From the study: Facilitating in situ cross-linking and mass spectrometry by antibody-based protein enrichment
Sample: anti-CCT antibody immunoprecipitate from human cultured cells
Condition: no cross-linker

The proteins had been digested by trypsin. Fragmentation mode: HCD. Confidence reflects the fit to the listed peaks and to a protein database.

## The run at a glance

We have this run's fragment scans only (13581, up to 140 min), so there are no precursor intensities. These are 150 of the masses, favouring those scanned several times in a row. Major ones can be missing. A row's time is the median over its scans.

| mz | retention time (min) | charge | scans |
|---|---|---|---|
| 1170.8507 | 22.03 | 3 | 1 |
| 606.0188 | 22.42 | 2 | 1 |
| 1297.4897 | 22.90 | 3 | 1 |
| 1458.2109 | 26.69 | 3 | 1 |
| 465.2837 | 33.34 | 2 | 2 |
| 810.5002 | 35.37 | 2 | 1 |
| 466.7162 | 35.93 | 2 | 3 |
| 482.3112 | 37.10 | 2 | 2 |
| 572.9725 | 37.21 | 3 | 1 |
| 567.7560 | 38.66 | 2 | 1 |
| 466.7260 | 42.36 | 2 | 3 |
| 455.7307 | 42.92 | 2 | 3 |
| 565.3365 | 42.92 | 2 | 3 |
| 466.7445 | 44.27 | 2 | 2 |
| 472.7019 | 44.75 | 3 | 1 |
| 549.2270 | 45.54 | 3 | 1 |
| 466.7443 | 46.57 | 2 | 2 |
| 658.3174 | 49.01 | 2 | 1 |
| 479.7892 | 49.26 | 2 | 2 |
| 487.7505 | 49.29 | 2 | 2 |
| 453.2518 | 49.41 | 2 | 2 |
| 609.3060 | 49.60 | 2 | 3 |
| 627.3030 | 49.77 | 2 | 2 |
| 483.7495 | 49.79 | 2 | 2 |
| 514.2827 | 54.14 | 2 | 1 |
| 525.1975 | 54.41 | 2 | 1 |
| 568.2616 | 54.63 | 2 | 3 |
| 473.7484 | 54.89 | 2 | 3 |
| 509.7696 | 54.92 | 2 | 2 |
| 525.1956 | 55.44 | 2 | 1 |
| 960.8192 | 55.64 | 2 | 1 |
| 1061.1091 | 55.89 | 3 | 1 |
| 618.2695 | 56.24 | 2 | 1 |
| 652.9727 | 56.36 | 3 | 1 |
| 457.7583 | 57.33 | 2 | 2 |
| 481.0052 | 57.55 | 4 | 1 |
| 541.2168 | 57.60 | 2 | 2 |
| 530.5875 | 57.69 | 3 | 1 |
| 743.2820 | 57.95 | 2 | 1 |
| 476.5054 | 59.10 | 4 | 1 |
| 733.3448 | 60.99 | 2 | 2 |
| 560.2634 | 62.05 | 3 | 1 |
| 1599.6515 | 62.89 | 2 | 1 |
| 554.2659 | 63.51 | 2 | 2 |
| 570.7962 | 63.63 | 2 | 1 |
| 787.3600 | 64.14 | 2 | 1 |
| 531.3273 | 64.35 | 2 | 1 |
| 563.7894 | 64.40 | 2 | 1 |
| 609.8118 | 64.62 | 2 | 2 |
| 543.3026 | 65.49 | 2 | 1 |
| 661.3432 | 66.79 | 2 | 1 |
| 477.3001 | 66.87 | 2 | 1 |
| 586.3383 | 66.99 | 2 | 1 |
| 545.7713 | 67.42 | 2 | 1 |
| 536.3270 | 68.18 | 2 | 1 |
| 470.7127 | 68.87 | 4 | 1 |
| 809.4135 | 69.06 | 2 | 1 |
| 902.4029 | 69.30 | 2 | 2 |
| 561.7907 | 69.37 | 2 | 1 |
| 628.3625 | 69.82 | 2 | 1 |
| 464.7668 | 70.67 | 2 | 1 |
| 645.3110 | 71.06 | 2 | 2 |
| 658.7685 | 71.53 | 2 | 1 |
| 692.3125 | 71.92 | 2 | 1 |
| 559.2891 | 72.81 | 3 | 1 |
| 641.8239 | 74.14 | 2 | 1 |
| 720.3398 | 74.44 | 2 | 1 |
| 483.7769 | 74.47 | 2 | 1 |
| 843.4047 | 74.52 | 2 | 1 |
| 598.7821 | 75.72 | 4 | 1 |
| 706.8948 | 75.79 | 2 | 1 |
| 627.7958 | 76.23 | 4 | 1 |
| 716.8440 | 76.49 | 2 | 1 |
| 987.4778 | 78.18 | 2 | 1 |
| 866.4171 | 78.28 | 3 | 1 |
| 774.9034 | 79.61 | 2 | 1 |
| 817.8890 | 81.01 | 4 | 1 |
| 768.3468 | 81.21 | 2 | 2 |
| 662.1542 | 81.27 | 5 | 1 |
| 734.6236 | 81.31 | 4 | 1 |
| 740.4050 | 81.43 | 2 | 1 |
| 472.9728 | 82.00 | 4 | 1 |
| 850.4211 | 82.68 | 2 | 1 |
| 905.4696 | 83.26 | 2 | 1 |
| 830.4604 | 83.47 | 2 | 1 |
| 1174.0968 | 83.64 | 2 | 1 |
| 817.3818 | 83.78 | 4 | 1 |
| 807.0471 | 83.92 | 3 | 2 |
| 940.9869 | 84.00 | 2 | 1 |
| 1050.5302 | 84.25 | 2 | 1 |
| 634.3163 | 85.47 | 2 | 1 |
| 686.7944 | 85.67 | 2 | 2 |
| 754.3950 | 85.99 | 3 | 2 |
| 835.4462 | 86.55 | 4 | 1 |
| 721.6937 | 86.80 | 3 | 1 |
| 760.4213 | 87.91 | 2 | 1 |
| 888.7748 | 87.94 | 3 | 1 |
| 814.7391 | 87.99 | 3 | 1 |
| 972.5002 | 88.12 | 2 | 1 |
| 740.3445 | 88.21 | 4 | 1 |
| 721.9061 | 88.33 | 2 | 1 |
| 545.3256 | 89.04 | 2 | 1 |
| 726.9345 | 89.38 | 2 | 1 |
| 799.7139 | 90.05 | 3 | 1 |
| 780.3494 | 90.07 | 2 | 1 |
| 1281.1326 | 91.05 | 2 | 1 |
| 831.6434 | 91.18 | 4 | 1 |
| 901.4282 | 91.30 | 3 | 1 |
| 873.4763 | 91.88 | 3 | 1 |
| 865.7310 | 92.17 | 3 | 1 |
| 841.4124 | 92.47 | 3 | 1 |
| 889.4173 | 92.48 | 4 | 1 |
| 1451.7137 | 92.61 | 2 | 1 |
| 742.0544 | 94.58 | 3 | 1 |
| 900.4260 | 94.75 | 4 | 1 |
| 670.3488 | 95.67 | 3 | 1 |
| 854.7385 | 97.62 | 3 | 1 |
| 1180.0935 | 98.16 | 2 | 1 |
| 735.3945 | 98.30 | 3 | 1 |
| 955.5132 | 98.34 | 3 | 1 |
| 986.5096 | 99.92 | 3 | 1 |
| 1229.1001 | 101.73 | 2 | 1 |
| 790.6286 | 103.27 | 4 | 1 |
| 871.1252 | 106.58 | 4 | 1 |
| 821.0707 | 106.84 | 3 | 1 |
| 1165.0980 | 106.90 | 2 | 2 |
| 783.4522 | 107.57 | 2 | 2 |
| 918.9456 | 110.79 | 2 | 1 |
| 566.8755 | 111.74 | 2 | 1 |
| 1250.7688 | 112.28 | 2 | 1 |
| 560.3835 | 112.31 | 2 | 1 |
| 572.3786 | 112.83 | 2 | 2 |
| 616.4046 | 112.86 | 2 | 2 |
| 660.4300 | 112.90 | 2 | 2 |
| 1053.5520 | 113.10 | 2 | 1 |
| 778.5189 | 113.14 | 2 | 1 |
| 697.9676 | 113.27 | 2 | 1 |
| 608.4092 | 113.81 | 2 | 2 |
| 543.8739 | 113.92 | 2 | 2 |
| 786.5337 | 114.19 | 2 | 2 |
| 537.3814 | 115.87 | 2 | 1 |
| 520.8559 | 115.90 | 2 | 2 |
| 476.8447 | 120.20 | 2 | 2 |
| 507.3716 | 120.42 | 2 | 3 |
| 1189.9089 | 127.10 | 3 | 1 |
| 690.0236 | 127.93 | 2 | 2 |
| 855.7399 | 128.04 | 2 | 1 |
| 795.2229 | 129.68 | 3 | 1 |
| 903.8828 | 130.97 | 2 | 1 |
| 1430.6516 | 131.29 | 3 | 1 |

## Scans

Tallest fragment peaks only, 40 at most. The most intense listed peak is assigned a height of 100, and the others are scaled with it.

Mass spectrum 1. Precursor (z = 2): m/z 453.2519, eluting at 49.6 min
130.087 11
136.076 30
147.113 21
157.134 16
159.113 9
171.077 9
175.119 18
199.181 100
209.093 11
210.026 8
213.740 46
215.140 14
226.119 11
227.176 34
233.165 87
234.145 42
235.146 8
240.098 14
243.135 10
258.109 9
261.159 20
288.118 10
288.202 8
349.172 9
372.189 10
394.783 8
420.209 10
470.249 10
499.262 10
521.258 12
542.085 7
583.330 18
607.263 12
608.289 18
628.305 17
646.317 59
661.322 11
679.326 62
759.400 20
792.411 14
Top candidate: ILASTADSK (confidence 0.99)
What each peak is: 199.181 is a2+ | 679.326 is y7+ | 234.145 is y2+ | 227.176 is b2+ | 147.113 is y1+ | 608.289 is y6+ | 792.411 is y8+ | 521.258 is y5+ | 661.322 is y7-H2O+ | 130.087 is y1-NH3+ | 420.209 is y4+ | 288.118 is internal TAD | 349.172 is y3+

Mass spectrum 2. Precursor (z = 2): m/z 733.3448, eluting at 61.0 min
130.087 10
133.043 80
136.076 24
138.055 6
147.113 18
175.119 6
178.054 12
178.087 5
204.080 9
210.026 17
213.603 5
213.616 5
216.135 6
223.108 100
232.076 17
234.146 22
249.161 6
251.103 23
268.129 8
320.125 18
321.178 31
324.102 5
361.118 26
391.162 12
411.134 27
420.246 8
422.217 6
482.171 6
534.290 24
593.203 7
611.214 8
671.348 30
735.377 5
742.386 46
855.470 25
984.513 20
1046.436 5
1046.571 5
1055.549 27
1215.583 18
Top candidate: SYC[+57.0215]AEIAHNVSSK (confidence 0.99)
What each peak is: 223.108 is a2+ | 133.043 is imm. C(cam) | 742.386 is y7+ | 321.178 is y3+ | 671.348 is y6+ | 1055.549 is y10+ | 411.134 is b3+ | 361.118 is internal C[+57.0215]AE | 855.470 is y8+ | 136.076 is imm. Y | 534.290 is y5+ | 251.103 is b2+ | 234.146 is y2+ | 984.513 is y9+ | 147.113 is y1+ | 1215.583 is y11+ | 232.076 is internal C[+57.0215]A | 130.087 is y1-NH3+ | 204.080 is internal C[+57.0215]A-CO | 420.246 is y4+ | 611.214 is b5+ | 593.203 is b5-H2O+ | 422.217 is internal AHNV | 482.171 is b4+ | 216.135 is y2-H2O+ | 1046.436 is b9+ | 324.102 is internal YC[+57.0215]

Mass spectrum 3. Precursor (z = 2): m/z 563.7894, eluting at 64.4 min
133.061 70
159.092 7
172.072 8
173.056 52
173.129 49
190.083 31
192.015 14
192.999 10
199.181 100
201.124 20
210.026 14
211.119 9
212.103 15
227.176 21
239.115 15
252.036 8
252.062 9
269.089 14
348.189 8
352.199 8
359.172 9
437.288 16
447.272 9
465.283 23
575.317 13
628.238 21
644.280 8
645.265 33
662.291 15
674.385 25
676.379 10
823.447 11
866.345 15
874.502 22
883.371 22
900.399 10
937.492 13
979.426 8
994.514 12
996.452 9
Top candidate: IITHPNFNGN (confidence 0.99)
What each peak is: 199.181 is a2+ | 133.061 is y1+ | 173.056 is y2-NH3+ | 645.265 is y6-NH3+ | 190.083 is y2+ | 465.283 is b4+ | 883.371 is y8-NH3+ | 227.176 is b2+ | 437.288 is a4+ | 662.291 is y6+ | 212.103 is internal PN | 239.115 is internal TH | 937.492 is b8+ | 994.514 is b9+ | 823.447 is b7+ | 676.379 is b6+ | 900.399 is y8+ | 211.119 is internal TH-CO | 996.452 is y9-NH3+ | 359.172 is internal PNF | 447.272 is b4-H2O+ | 172.072 is y2-H2O+ | 352.199 is internal ITH

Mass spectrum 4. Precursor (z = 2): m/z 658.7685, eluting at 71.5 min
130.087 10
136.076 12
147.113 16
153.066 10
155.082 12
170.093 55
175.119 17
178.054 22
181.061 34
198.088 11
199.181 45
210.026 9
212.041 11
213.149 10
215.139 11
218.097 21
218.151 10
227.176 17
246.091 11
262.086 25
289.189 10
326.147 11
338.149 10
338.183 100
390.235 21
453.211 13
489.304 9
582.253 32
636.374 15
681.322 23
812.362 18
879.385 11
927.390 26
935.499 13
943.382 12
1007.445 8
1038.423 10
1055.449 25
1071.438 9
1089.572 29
Top candidate: NM[+15.9949]QDMVEDYR (confidence 0.99)
What each peak is: 338.183 is y2+ | 582.253 is y4+ | 927.390 is y7+ | 1055.449 is y8+ | 262.086 is b2+ | 681.322 is y5+ | 812.362 is y6+ | 175.119 is y1+ | 453.211 is y3+ | 136.076 is imm. Y | 198.088 is b2-CH4SO+ | 326.147 is b3-CH4SO+ | 1038.423 is y8-NH3+

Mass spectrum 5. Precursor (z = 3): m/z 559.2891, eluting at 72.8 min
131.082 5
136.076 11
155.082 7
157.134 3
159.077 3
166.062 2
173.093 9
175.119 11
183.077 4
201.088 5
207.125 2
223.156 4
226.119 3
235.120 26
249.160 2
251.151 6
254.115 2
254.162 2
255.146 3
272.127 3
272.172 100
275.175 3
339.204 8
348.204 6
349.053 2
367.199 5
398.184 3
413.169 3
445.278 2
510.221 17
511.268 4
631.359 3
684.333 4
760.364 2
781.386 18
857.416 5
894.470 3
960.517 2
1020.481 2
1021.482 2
Top candidate: EAALYPHLPPEADPR (confidence 0.99)
What each peak is: 272.172 is y2+ | 235.120 is internal PH | 781.386 is y7+ | 510.221 is internal PPEAD | 175.119 is y1+ | 136.076 is imm. Y | 173.093 is a2+ | 348.204 is internal PHL | 251.151 is internal HL | 367.199 is b4-H2O+ | 201.088 is b2+ | 511.268 is internal LYPH | 183.077 is b2-H2O+ | 223.156 is internal HL-CO | 684.333 is y6+ | 255.146 is y2-NH3+ | 398.184 is internal YPH | 272.127 is b3+ | 894.470 is y8+ | 413.169 is internal PEAD | 207.125 is internal PH-CO | 254.115 is b3-H2O+ | 254.162 is y2-H2O+

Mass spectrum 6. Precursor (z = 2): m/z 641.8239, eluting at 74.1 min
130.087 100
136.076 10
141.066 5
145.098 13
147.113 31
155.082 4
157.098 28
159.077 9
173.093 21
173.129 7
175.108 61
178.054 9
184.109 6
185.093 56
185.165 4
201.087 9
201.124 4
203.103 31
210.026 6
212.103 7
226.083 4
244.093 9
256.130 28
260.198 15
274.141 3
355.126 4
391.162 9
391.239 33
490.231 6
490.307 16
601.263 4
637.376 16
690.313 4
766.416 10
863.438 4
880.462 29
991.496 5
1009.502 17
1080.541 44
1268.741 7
Top candidate: TTAENEFVMLK (confidence 0.99)
What each peak is: 130.087 is y1-NH3+ | 175.108 is a2+ | 185.093 is b2-H2O+ | 1080.541 is y9+ | 391.239 is y3+ | 203.103 is b2+ | 147.113 is y1+ | 880.462 is y7+ | 256.130 is b3-H2O+ | 173.093 is internal TA | 1009.502 is y8+ | 490.307 is y4+ | 637.376 is y5+ | 260.198 is y2+ | 145.098 is internal TA-CO | 766.416 is y6+ | 201.087 is internal AE | 244.093 is internal EN | 391.162 is internal NEF | 490.231 is internal NEFV | 991.496 is y8-H2O+ | 226.083 is internal EN-H2O | 863.438 is y7-NH3+ | 155.082 is internal TA-H2O | 274.141 is b3+

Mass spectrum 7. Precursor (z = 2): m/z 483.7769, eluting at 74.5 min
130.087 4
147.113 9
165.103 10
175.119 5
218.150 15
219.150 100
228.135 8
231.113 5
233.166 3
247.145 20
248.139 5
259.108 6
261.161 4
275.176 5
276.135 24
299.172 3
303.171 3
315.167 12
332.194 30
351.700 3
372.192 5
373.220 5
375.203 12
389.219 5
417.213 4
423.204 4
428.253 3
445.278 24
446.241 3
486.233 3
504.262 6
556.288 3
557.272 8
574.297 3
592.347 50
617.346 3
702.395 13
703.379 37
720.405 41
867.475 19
Top candidate: VFQFLNAK (confidence 0.99)
What each peak is: 219.150 is a2+ | 592.347 is y5+ | 720.405 is y6+ | 703.379 is y6-NH3+ | 332.194 is y3+ | 445.278 is y4+ | 276.135 is internal FQ | 247.145 is b2+ | 867.475 is y7+ | 218.150 is y2+ | 375.203 is b3+ | 315.167 is y3-NH3+ | 147.113 is y1+ | 228.135 is internal LN | 504.262 is b4-H2O+ | 248.139 is internal FQ-CO | 389.219 is internal QFL | 130.087 is y1-NH3+ | 423.204 is internal FQF | 261.161 is internal FL | 233.166 is internal FL-CO | 617.346 is b5-H2O+ | 446.241 is internal FLNA | 299.172 is internal LNA | 428.253 is y4-NH3+

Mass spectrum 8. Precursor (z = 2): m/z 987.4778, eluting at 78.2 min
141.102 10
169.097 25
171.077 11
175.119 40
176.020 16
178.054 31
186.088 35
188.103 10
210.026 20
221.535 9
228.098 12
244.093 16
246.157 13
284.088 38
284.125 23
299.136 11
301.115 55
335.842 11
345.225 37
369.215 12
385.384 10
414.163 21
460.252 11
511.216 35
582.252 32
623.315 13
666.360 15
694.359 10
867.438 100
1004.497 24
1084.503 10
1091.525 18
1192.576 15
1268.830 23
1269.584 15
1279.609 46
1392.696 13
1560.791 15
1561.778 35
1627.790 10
Top candidate: [+42.0106]-AGQDPALSTSHPFYDVAR (confidence 0.99)
What each peak is: 867.438 is y7+ | 301.115 is internal GQD | 1279.609 is y11+ | 175.119 is y1+ | 345.225 is y3+ | 511.216 is b5+ | 186.088 is internal GQ | 582.252 is b6+ | 169.097 is internal PA | 1004.497 is y8+ | 284.125 is internal DPA | 414.163 is b4+ | 1091.525 is y9+ | 244.093 is internal QD | 1192.576 is y10+ | 1560.791 is y14+ | 1392.696 is y12+ | 246.157 is y2+ | 623.315 is y5+ | 369.215 is internal PALS | 460.252 is y4+ | 299.136 is b3+ | 171.077 is b2+ | 141.102 is internal PA-CO

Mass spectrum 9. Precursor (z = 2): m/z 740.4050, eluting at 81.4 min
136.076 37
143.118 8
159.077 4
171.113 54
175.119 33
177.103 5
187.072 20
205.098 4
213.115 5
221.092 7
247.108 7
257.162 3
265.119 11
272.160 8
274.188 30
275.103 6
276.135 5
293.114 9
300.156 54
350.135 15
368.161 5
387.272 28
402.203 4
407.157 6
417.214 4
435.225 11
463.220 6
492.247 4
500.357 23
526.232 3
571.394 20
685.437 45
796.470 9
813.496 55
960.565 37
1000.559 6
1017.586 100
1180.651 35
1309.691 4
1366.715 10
Top candidate: LGEYGFQNALIVR (confidence 0.99)
What each peak is: 1017.586 is y9+ | 813.496 is y7+ | 171.113 is b2+ | 300.156 is b3+ | 685.437 is y6+ | 136.076 is imm. Y | 960.565 is y8+ | 1180.651 is y10+ | 175.119 is y1+ | 274.188 is y2+ | 387.272 is y3+ | 500.357 is y4+ | 571.394 is y5+ | 187.072 is internal GE | 350.135 is internal GEY | 265.119 is internal EY-CO | 435.225 is a4+ | 1366.715 is y12+ | 293.114 is internal EY | 796.470 is y7-NH3+ | 272.160 is a3+ | 143.118 is a2+ | 221.092 is internal YG | 1000.559 is y9-NH3+ | 463.220 is b4+ | 275.103 is internal EY-H2O | 407.157 is internal GEYG | 368.161 is internal YGF | 177.103 is internal GF-CO | 276.135 is internal FQ | 159.077 is internal GE-CO | 1309.691 is y11+ | 205.098 is internal GF | 257.162 is y2-NH3+

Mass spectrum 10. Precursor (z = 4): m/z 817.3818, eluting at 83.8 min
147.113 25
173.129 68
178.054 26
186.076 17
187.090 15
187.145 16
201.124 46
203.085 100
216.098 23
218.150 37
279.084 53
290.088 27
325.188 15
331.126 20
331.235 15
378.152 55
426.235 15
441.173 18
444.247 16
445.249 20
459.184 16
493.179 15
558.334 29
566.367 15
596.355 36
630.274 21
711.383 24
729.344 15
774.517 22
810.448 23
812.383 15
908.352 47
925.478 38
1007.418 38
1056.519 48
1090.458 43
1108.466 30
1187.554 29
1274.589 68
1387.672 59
Top candidate: M[+15.9949]MVDKDGDVTVTNDGATILSMMDVDHQIAK (confidence 0.80) or MM[+15.9949]VDKDGDVTVTNDGATILSMMDVDHQIAK (confidence 0.20)
What each peak is under the best match: 1274.589 is y11+ | 1387.672 is y12+ | 378.152 is b3+ | 279.084 is b2+ | 1056.519 is y9+ | 908.352 is b8+ | 201.124 is y2-NH3+ | 1090.458 is b10-H2O+ | 925.478 is y8+ | 1007.418 is b9+ | 218.150 is y2+ | 596.355 is y5+ | 1108.466 is b10+ | 1187.554 is y10+ | 147.113 is y1+ | 711.383 is y6+ | 216.098 is internal TN | 810.448 is y7+ | 445.249 is internal ILSM | 331.126 is internal TND | 331.235 is y3+ | 493.179 is b4+

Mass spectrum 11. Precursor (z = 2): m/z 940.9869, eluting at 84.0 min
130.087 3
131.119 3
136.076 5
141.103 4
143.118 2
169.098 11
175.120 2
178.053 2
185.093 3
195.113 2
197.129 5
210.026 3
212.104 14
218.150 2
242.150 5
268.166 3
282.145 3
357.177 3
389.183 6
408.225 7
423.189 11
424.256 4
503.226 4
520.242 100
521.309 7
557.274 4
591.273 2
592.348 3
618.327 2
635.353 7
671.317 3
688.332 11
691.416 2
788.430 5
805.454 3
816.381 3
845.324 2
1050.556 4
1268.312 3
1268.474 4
Top candidate: AVPNPVINPYQPAPPSGY (confidence 0.90)
What each peak is: 520.242 is y5+ | 212.104 is internal PN | 688.332 is y7+ | 423.189 is y4+ | 169.098 is internal PA | 635.353 is internal PNPVIN | 521.309 is internal PNPVI | 408.225 is internal VPNP | 389.183 is internal PYQ | 136.076 is imm. Y | 197.129 is internal VP | 788.430 is b8-NH3+ | 424.256 is internal NPVI | 141.103 is internal PA-CO | 557.274 is internal PYQPA | 503.226 is internal NPYQ | 268.166 is b3+ | 282.145 is internal PPS | 805.454 is b8+ | 185.093 is internal PS | 816.381 is y8+ | 195.113 is internal PP | 591.273 is y6+ | 143.118 is a2+ | 691.416 is b7+

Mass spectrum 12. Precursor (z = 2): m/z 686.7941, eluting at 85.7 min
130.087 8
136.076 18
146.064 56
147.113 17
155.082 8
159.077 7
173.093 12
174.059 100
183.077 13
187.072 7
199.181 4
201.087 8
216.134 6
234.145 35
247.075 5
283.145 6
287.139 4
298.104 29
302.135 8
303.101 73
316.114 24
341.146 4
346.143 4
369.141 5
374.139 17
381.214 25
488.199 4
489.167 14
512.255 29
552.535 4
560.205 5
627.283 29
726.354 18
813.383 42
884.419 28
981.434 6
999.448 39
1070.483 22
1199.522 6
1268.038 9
Top candidate: [+42.0106]-MEADASVDMFSK (confidence 0.99)
What each peak is: 174.059 is b1+ | 303.101 is b2+ | 146.064 is a1+ | 813.383 is y7+ | 999.448 is y9+ | 234.145 is y2+ | 512.255 is y4+ | 627.283 is y5+ | 298.104 is internal EAD-H2O | 884.419 is y8+ | 381.214 is y3+ | 316.114 is internal EAD | 1070.483 is y10+ | 726.354 is y6+ | 147.113 is y1+ | 374.139 is b3+ | 489.167 is b4+ | 183.077 is internal EA-H2O | 173.093 is internal EA-CO | 302.135 is internal SVD | 130.087 is y1-NH3+ | 201.087 is internal EA | 159.077 is internal AS | 187.072 is internal AD | 216.134 is y2-H2O+ | 981.434 is y9-H2O+ | 1199.522 is y11+ | 560.205 is b5+ | 247.075 is internal DM | 346.143 is a3+

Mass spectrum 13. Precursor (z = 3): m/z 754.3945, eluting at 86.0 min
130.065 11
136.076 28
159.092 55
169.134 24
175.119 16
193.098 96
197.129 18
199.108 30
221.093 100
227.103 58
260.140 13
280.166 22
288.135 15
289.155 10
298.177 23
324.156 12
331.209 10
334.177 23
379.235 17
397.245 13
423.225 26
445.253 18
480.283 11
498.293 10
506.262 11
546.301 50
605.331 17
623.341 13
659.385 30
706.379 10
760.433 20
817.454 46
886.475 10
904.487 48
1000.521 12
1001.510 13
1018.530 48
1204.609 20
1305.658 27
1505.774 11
Top candidate: GYLPEPVTVTWNSGTLTNGVR (confidence 0.99)
What each peak is: 221.093 is b2+ | 193.098 is a2+ | 227.103 is internal PE | 159.092 is imm. W | 546.301 is y5+ | 1018.530 is y10+ | 904.487 is y9+ | 817.454 is y8+ | 659.385 is y6+ | 199.108 is internal PE-CO | 136.076 is imm. Y | 1305.658 is y12+ | 423.225 is internal PEPV | 169.134 is internal PV-CO | 298.177 is internal PVT | 334.177 is b3+ | 280.166 is internal PVT-H2O | 1204.609 is y11+ | 760.433 is y7+ | 445.253 is y4+ | 197.129 is internal PV | 175.119 is y1+ | 288.135 is internal TW | 397.245 is internal PVTV | 1001.510 is y10-NH3+ | 623.341 is internal PEPVTV | 260.140 is internal TW-CO | 324.156 is internal PEP | 1000.521 is y10-H2O+ | 1505.774 is y14+ | 331.209 is y3+ | 886.475 is y9-H2O+ | 498.293 is internal PVTVT

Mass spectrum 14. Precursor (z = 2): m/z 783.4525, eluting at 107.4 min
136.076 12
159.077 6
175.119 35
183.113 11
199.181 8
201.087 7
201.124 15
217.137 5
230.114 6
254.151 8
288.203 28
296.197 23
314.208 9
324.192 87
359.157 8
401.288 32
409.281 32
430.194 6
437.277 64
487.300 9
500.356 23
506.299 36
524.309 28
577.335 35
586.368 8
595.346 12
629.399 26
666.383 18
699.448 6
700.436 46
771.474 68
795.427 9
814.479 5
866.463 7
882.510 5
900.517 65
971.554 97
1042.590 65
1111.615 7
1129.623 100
Top candidate: [-17.0265]-QVLLSAAEAAEVILR (confidence 0.99)
What each peak is: 1129.623 is y11+ | 971.554 is y9+ | 324.192 is b3+ | 771.474 is y7+ | 1042.590 is y10+ | 900.517 is y8+ | 437.277 is b4+ | 700.436 is y6+ | 506.299 is b5-H2O+ | 175.119 is y1+ | 577.335 is b6-H2O+ | 409.281 is a4+ | 401.288 is y3+ | 524.309 is b5+ | 288.203 is y2+ | 629.399 is y5+ | 296.197 is a3+ | 500.356 is y4+ | 666.383 is b7+ | 201.124 is internal LS | 595.346 is b6+ | 183.113 is a2+ | 795.427 is b8+ | 314.208 is internal LLS | 359.157 is internal SAAE | 201.087 is internal AE | 866.463 is b9+ | 1111.615 is y11-H2O+ | 230.114 is internal SAA | 159.077 is internal SA | 882.510 is y8-H2O+
Likely interfering peptide: MLPTIIADNAGYDSADLVAQLR, charge 3, m/z 783.08; its peaks: 487.300 is y4+ | 586.368 is y5+ | 699.448 is y6+ | 814.479 is y7+

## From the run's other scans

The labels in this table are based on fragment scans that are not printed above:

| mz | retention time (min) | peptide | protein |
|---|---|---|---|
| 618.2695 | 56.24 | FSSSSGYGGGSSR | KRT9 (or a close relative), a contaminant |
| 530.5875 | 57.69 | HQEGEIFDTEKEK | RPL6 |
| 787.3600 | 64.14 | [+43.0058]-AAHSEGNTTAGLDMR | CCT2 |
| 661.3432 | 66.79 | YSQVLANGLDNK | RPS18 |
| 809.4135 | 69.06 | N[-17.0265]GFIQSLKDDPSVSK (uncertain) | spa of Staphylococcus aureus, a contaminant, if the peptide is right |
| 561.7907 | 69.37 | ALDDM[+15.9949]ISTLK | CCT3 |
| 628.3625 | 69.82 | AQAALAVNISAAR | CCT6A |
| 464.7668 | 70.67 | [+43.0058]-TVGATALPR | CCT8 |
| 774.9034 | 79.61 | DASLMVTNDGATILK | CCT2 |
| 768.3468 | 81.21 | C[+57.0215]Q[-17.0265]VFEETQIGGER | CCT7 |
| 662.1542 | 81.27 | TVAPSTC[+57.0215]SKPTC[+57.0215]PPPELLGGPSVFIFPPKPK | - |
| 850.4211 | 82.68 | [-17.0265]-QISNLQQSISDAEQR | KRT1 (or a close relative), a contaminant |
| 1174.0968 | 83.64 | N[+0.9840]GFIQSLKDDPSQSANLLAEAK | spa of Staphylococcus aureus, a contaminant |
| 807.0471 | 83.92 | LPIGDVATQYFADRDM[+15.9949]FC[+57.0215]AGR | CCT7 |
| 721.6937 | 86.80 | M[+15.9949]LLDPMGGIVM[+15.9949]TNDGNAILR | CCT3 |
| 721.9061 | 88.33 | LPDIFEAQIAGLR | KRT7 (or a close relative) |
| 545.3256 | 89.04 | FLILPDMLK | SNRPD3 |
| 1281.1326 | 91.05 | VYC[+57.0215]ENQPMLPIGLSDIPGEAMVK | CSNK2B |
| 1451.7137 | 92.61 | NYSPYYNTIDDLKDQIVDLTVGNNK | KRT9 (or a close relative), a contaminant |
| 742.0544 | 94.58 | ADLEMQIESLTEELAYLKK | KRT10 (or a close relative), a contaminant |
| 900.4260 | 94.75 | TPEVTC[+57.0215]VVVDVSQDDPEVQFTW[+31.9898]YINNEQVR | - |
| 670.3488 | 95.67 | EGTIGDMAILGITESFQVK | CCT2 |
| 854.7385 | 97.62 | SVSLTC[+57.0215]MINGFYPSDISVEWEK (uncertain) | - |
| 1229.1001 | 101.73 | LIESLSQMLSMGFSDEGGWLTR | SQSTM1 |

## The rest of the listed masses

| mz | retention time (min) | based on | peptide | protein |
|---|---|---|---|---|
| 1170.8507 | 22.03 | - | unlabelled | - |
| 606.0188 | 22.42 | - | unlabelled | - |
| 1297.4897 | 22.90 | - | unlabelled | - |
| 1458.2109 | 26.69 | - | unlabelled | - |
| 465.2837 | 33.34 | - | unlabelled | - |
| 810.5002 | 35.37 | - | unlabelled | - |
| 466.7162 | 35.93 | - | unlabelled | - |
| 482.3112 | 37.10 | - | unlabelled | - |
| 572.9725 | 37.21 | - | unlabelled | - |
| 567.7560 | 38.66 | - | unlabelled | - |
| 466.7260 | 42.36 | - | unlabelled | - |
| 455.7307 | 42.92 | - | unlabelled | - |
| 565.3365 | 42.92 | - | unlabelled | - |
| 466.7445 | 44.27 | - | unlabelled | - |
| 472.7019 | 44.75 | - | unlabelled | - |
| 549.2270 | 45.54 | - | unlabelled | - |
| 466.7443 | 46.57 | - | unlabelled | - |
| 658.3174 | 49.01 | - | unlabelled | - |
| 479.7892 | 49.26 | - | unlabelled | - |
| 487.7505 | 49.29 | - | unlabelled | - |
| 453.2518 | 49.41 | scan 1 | ILASTADSK | ARHGEF12 |
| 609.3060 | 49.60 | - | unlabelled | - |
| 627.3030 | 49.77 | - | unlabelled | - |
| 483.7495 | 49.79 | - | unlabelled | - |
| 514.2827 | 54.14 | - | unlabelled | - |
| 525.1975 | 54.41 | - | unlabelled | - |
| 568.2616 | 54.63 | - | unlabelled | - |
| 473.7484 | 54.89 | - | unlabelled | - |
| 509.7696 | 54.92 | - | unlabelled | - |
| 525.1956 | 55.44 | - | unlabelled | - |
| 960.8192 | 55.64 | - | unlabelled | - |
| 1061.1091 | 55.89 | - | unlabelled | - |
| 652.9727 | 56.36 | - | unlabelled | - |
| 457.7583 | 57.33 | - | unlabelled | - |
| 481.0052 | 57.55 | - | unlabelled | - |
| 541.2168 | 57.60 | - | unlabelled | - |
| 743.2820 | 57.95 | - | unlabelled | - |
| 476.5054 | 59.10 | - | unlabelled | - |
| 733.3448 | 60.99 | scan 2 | SYC[+57.0215]AEIAHNVSSK | RPL32 |
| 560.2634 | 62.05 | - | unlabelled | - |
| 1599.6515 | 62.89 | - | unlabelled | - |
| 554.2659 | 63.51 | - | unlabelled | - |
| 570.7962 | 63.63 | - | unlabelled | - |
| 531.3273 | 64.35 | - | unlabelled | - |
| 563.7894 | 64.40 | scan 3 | IITHPNFNGN | Trypsin (P00761) of Sus scrofa, a contaminant |
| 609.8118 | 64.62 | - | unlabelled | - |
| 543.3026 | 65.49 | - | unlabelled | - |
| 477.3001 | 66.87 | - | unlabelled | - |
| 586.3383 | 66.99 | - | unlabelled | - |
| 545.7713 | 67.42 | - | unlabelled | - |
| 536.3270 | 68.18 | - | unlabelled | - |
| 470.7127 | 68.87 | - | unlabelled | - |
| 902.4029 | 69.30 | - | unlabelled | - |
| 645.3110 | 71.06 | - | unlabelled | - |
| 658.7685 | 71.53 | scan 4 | NM[+15.9949]QDMVEDYR | KRT1 (or a close relative), a contaminant |
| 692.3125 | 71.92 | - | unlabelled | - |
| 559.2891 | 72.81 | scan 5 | EAALYPHLPPEADPR | SQSTM1 |
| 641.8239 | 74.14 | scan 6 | TTAENEFVMLK | KRT5 (or a close relative), a contaminant |
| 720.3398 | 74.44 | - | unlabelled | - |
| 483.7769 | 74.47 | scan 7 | VFQFLNAK | RPL24 |
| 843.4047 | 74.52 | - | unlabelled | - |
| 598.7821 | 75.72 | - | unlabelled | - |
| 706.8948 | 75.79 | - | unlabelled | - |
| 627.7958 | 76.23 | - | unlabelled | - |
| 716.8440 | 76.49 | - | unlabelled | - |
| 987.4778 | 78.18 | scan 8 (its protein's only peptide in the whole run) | [+42.0106]-AGQDPALSTSHPFYDVAR | ARHGAP8 (rests on one peptide) |
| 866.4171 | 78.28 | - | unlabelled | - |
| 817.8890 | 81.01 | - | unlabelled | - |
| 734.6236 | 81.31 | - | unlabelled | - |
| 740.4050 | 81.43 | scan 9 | LGEYGFQNALIVR | ALB of Bos taurus, a contaminant |
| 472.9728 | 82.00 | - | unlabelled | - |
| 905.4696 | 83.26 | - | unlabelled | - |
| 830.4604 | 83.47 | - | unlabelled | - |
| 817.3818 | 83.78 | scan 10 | M[+15.9949]MVDKDGDVTVTNDGATILSMMDVDHQIAK (site uncertain) | CCT5 |
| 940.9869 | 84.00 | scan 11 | AVPNPVINPYQPAPPSGY | PABPC1 |
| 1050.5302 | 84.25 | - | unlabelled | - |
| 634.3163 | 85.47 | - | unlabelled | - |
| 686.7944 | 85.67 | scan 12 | [+42.0106]-MEADASVDMFSK | TXNDC9 |
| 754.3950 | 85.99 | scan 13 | GYLPEPVTVTWNSGTLTNGVR | - |
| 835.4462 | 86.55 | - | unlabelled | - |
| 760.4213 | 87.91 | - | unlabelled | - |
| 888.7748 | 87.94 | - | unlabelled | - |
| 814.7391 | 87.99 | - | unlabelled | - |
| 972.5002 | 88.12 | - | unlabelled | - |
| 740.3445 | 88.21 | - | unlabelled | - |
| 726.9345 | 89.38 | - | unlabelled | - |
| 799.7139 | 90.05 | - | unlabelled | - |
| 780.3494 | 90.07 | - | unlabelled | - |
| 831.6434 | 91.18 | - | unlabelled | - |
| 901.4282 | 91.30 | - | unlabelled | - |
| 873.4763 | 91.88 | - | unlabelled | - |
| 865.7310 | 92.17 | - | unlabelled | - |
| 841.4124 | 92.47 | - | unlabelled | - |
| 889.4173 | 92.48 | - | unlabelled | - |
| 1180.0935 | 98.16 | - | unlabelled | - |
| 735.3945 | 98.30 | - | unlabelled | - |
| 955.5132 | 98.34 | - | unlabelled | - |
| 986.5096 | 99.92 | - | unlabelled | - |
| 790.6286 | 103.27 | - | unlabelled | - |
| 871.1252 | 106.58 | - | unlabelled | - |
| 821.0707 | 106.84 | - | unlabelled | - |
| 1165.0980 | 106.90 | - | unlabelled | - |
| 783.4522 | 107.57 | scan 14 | [-17.0265]-QVLLSAAEAAEVILR | CCT2 |
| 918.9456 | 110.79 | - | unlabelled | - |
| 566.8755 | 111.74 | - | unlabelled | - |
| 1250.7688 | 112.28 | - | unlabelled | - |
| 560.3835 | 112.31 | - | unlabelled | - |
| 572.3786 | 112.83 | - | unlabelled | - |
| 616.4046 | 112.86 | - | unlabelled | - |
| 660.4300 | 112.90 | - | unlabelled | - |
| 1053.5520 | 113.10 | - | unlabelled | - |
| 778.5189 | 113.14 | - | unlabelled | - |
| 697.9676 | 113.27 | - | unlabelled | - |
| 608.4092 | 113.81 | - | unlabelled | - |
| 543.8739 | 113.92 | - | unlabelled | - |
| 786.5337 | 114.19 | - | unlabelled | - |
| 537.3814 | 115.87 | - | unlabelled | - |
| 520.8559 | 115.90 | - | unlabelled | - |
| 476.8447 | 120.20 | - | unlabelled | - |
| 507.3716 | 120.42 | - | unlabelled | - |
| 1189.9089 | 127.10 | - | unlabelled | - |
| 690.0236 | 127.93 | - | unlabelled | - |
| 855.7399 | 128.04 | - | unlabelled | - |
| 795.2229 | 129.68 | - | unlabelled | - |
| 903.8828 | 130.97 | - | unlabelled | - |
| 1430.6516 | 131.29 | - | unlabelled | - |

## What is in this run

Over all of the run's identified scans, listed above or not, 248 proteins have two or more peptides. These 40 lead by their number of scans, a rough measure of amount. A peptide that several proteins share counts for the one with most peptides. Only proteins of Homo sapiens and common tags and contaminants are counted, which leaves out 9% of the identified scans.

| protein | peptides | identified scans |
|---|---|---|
| T-complex protein 1 subunit beta (CCT2, P78371) | 47 | 201 |
| Immunoglobulin G-binding protein A (spa, P38507, Staphylococcus aureus), a common contaminant | 35 | 166 |
| T-complex protein 1 subunit epsilon (CCT5, P48643) | 51 | 153 |
| T-complex protein 1 subunit gamma (CCT3, P49368) | 47 | 146 |
| T-complex protein 1 subunit alpha (TCP1, P17987) | 37 | 123 |
| T-complex protein 1 subunit eta (CCT7, Q99832) | 42 | 118 |
| T-complex protein 1 subunit theta (CCT8, P50990) | 46 | 113 |
| T-complex protein 1 subunit delta (CCT4, P50991) | 31 | 107 |
| T-complex protein 1 subunit zeta (CCT6A, P40227) | 39 | 106 |
| Keratin, type II cytoskeletal 1 (KRT1, P04264), a common contaminant | 46 | 95 |
| Keratin, type I cytoskeletal 10 (KRT10, P13645), a common contaminant | 32 | 67 |
| Keratin, type I cytoskeletal 9 (KRT9, P35527), a common contaminant | 35 | 63 |
| Tubulin beta chain (TUBB, P07437) | 31 | 60 |
| Keratin, type II cytoskeletal 2 epidermal (KRT2, P35908), a common contaminant | 34 | 51 |
| Albumin (ALB, P02769, Bos taurus), a common contaminant | 34 | 47 |
| Rho guanine nucleotide exchange factor 12 (ARHGEF12, Q9NZN5) | 33 | 36 |
| Trypsin (P00761, Sus scrofa), a common contaminant | 16 | 36 |
| Tubulin alpha-1B chain (TUBA1B, P68363) (or a close relative) | 21 | 35 |
| Heat shock cognate 71 kDa protein (HSPA8, P11142) | 24 | 29 |
| Enolase 1 (ENO1, P00924, Saccharomyces cerevisiae), a common contaminant | 16 | 29 |
| Keratin, type II cytoskeletal 5 (KRT5, P13647), a common contaminant | 20 | 26 |
| Cytoplasmic dynein 1 heavy chain 1 (DYNC1H1, Q14204) | 25 | 25 |
| Major vault protein (MVP, Q14764) | 25 | 25 |
| Sequestosome-1 (SQSTM1, Q13501) | 18 | 24 |
| Heat shock 70 kDa protein 1A (HSPA1A, P0DMV8) | 21 | 23 |
| Sorting nexin-18 (SNX18, Q96RF0) | 15 | 21 |
| E3 ubiquitin-protein ligase UBR4 (UBR4, Q5T4S7) | 20 | 20 |
| Calpain-1 catalytic subunit (CAPN1, P07384) | 17 | 17 |
| Keratin, type I cytoskeletal 14 (KRT14, P02533), a common contaminant | 15 | 17 |
| Polyadenylate-binding protein 1 (PABPC1, P11940) | 15 | 16 |
| Keratin, type I cytoskeletal 19 (KRT19, P08727) | 15 | 16 |
| Large ribosomal subunit protein uL4 (RPL4, P36578) | 15 | 16 |
| Actin, cytoplasmic 2 (ACTG1, P63261) | 14 | 16 |
| Keratin, type II cytoskeletal 8 (KRT8, P05787) | 15 | 15 |
| Heat shock protein HSP 90-alpha (HSP90AA1, P07900) | 12 | 15 |
| Cell division cycle and apoptosis regulator protein 1 (CCAR1, Q8IX12) | 14 | 14 |
| Calpastatin (CAST, P20810) | 12 | 14 |
| Annexin A2 (ANXA2, P07355) | 12 | 14 |
| Keratin, type II cytoskeletal 7 (KRT7, P08729) | 12 | 13 |
| Alcohol dehydrogenase 1 (ADH1, P00330, Saccharomyces cerevisiae), a common contaminant | 12 | 13 |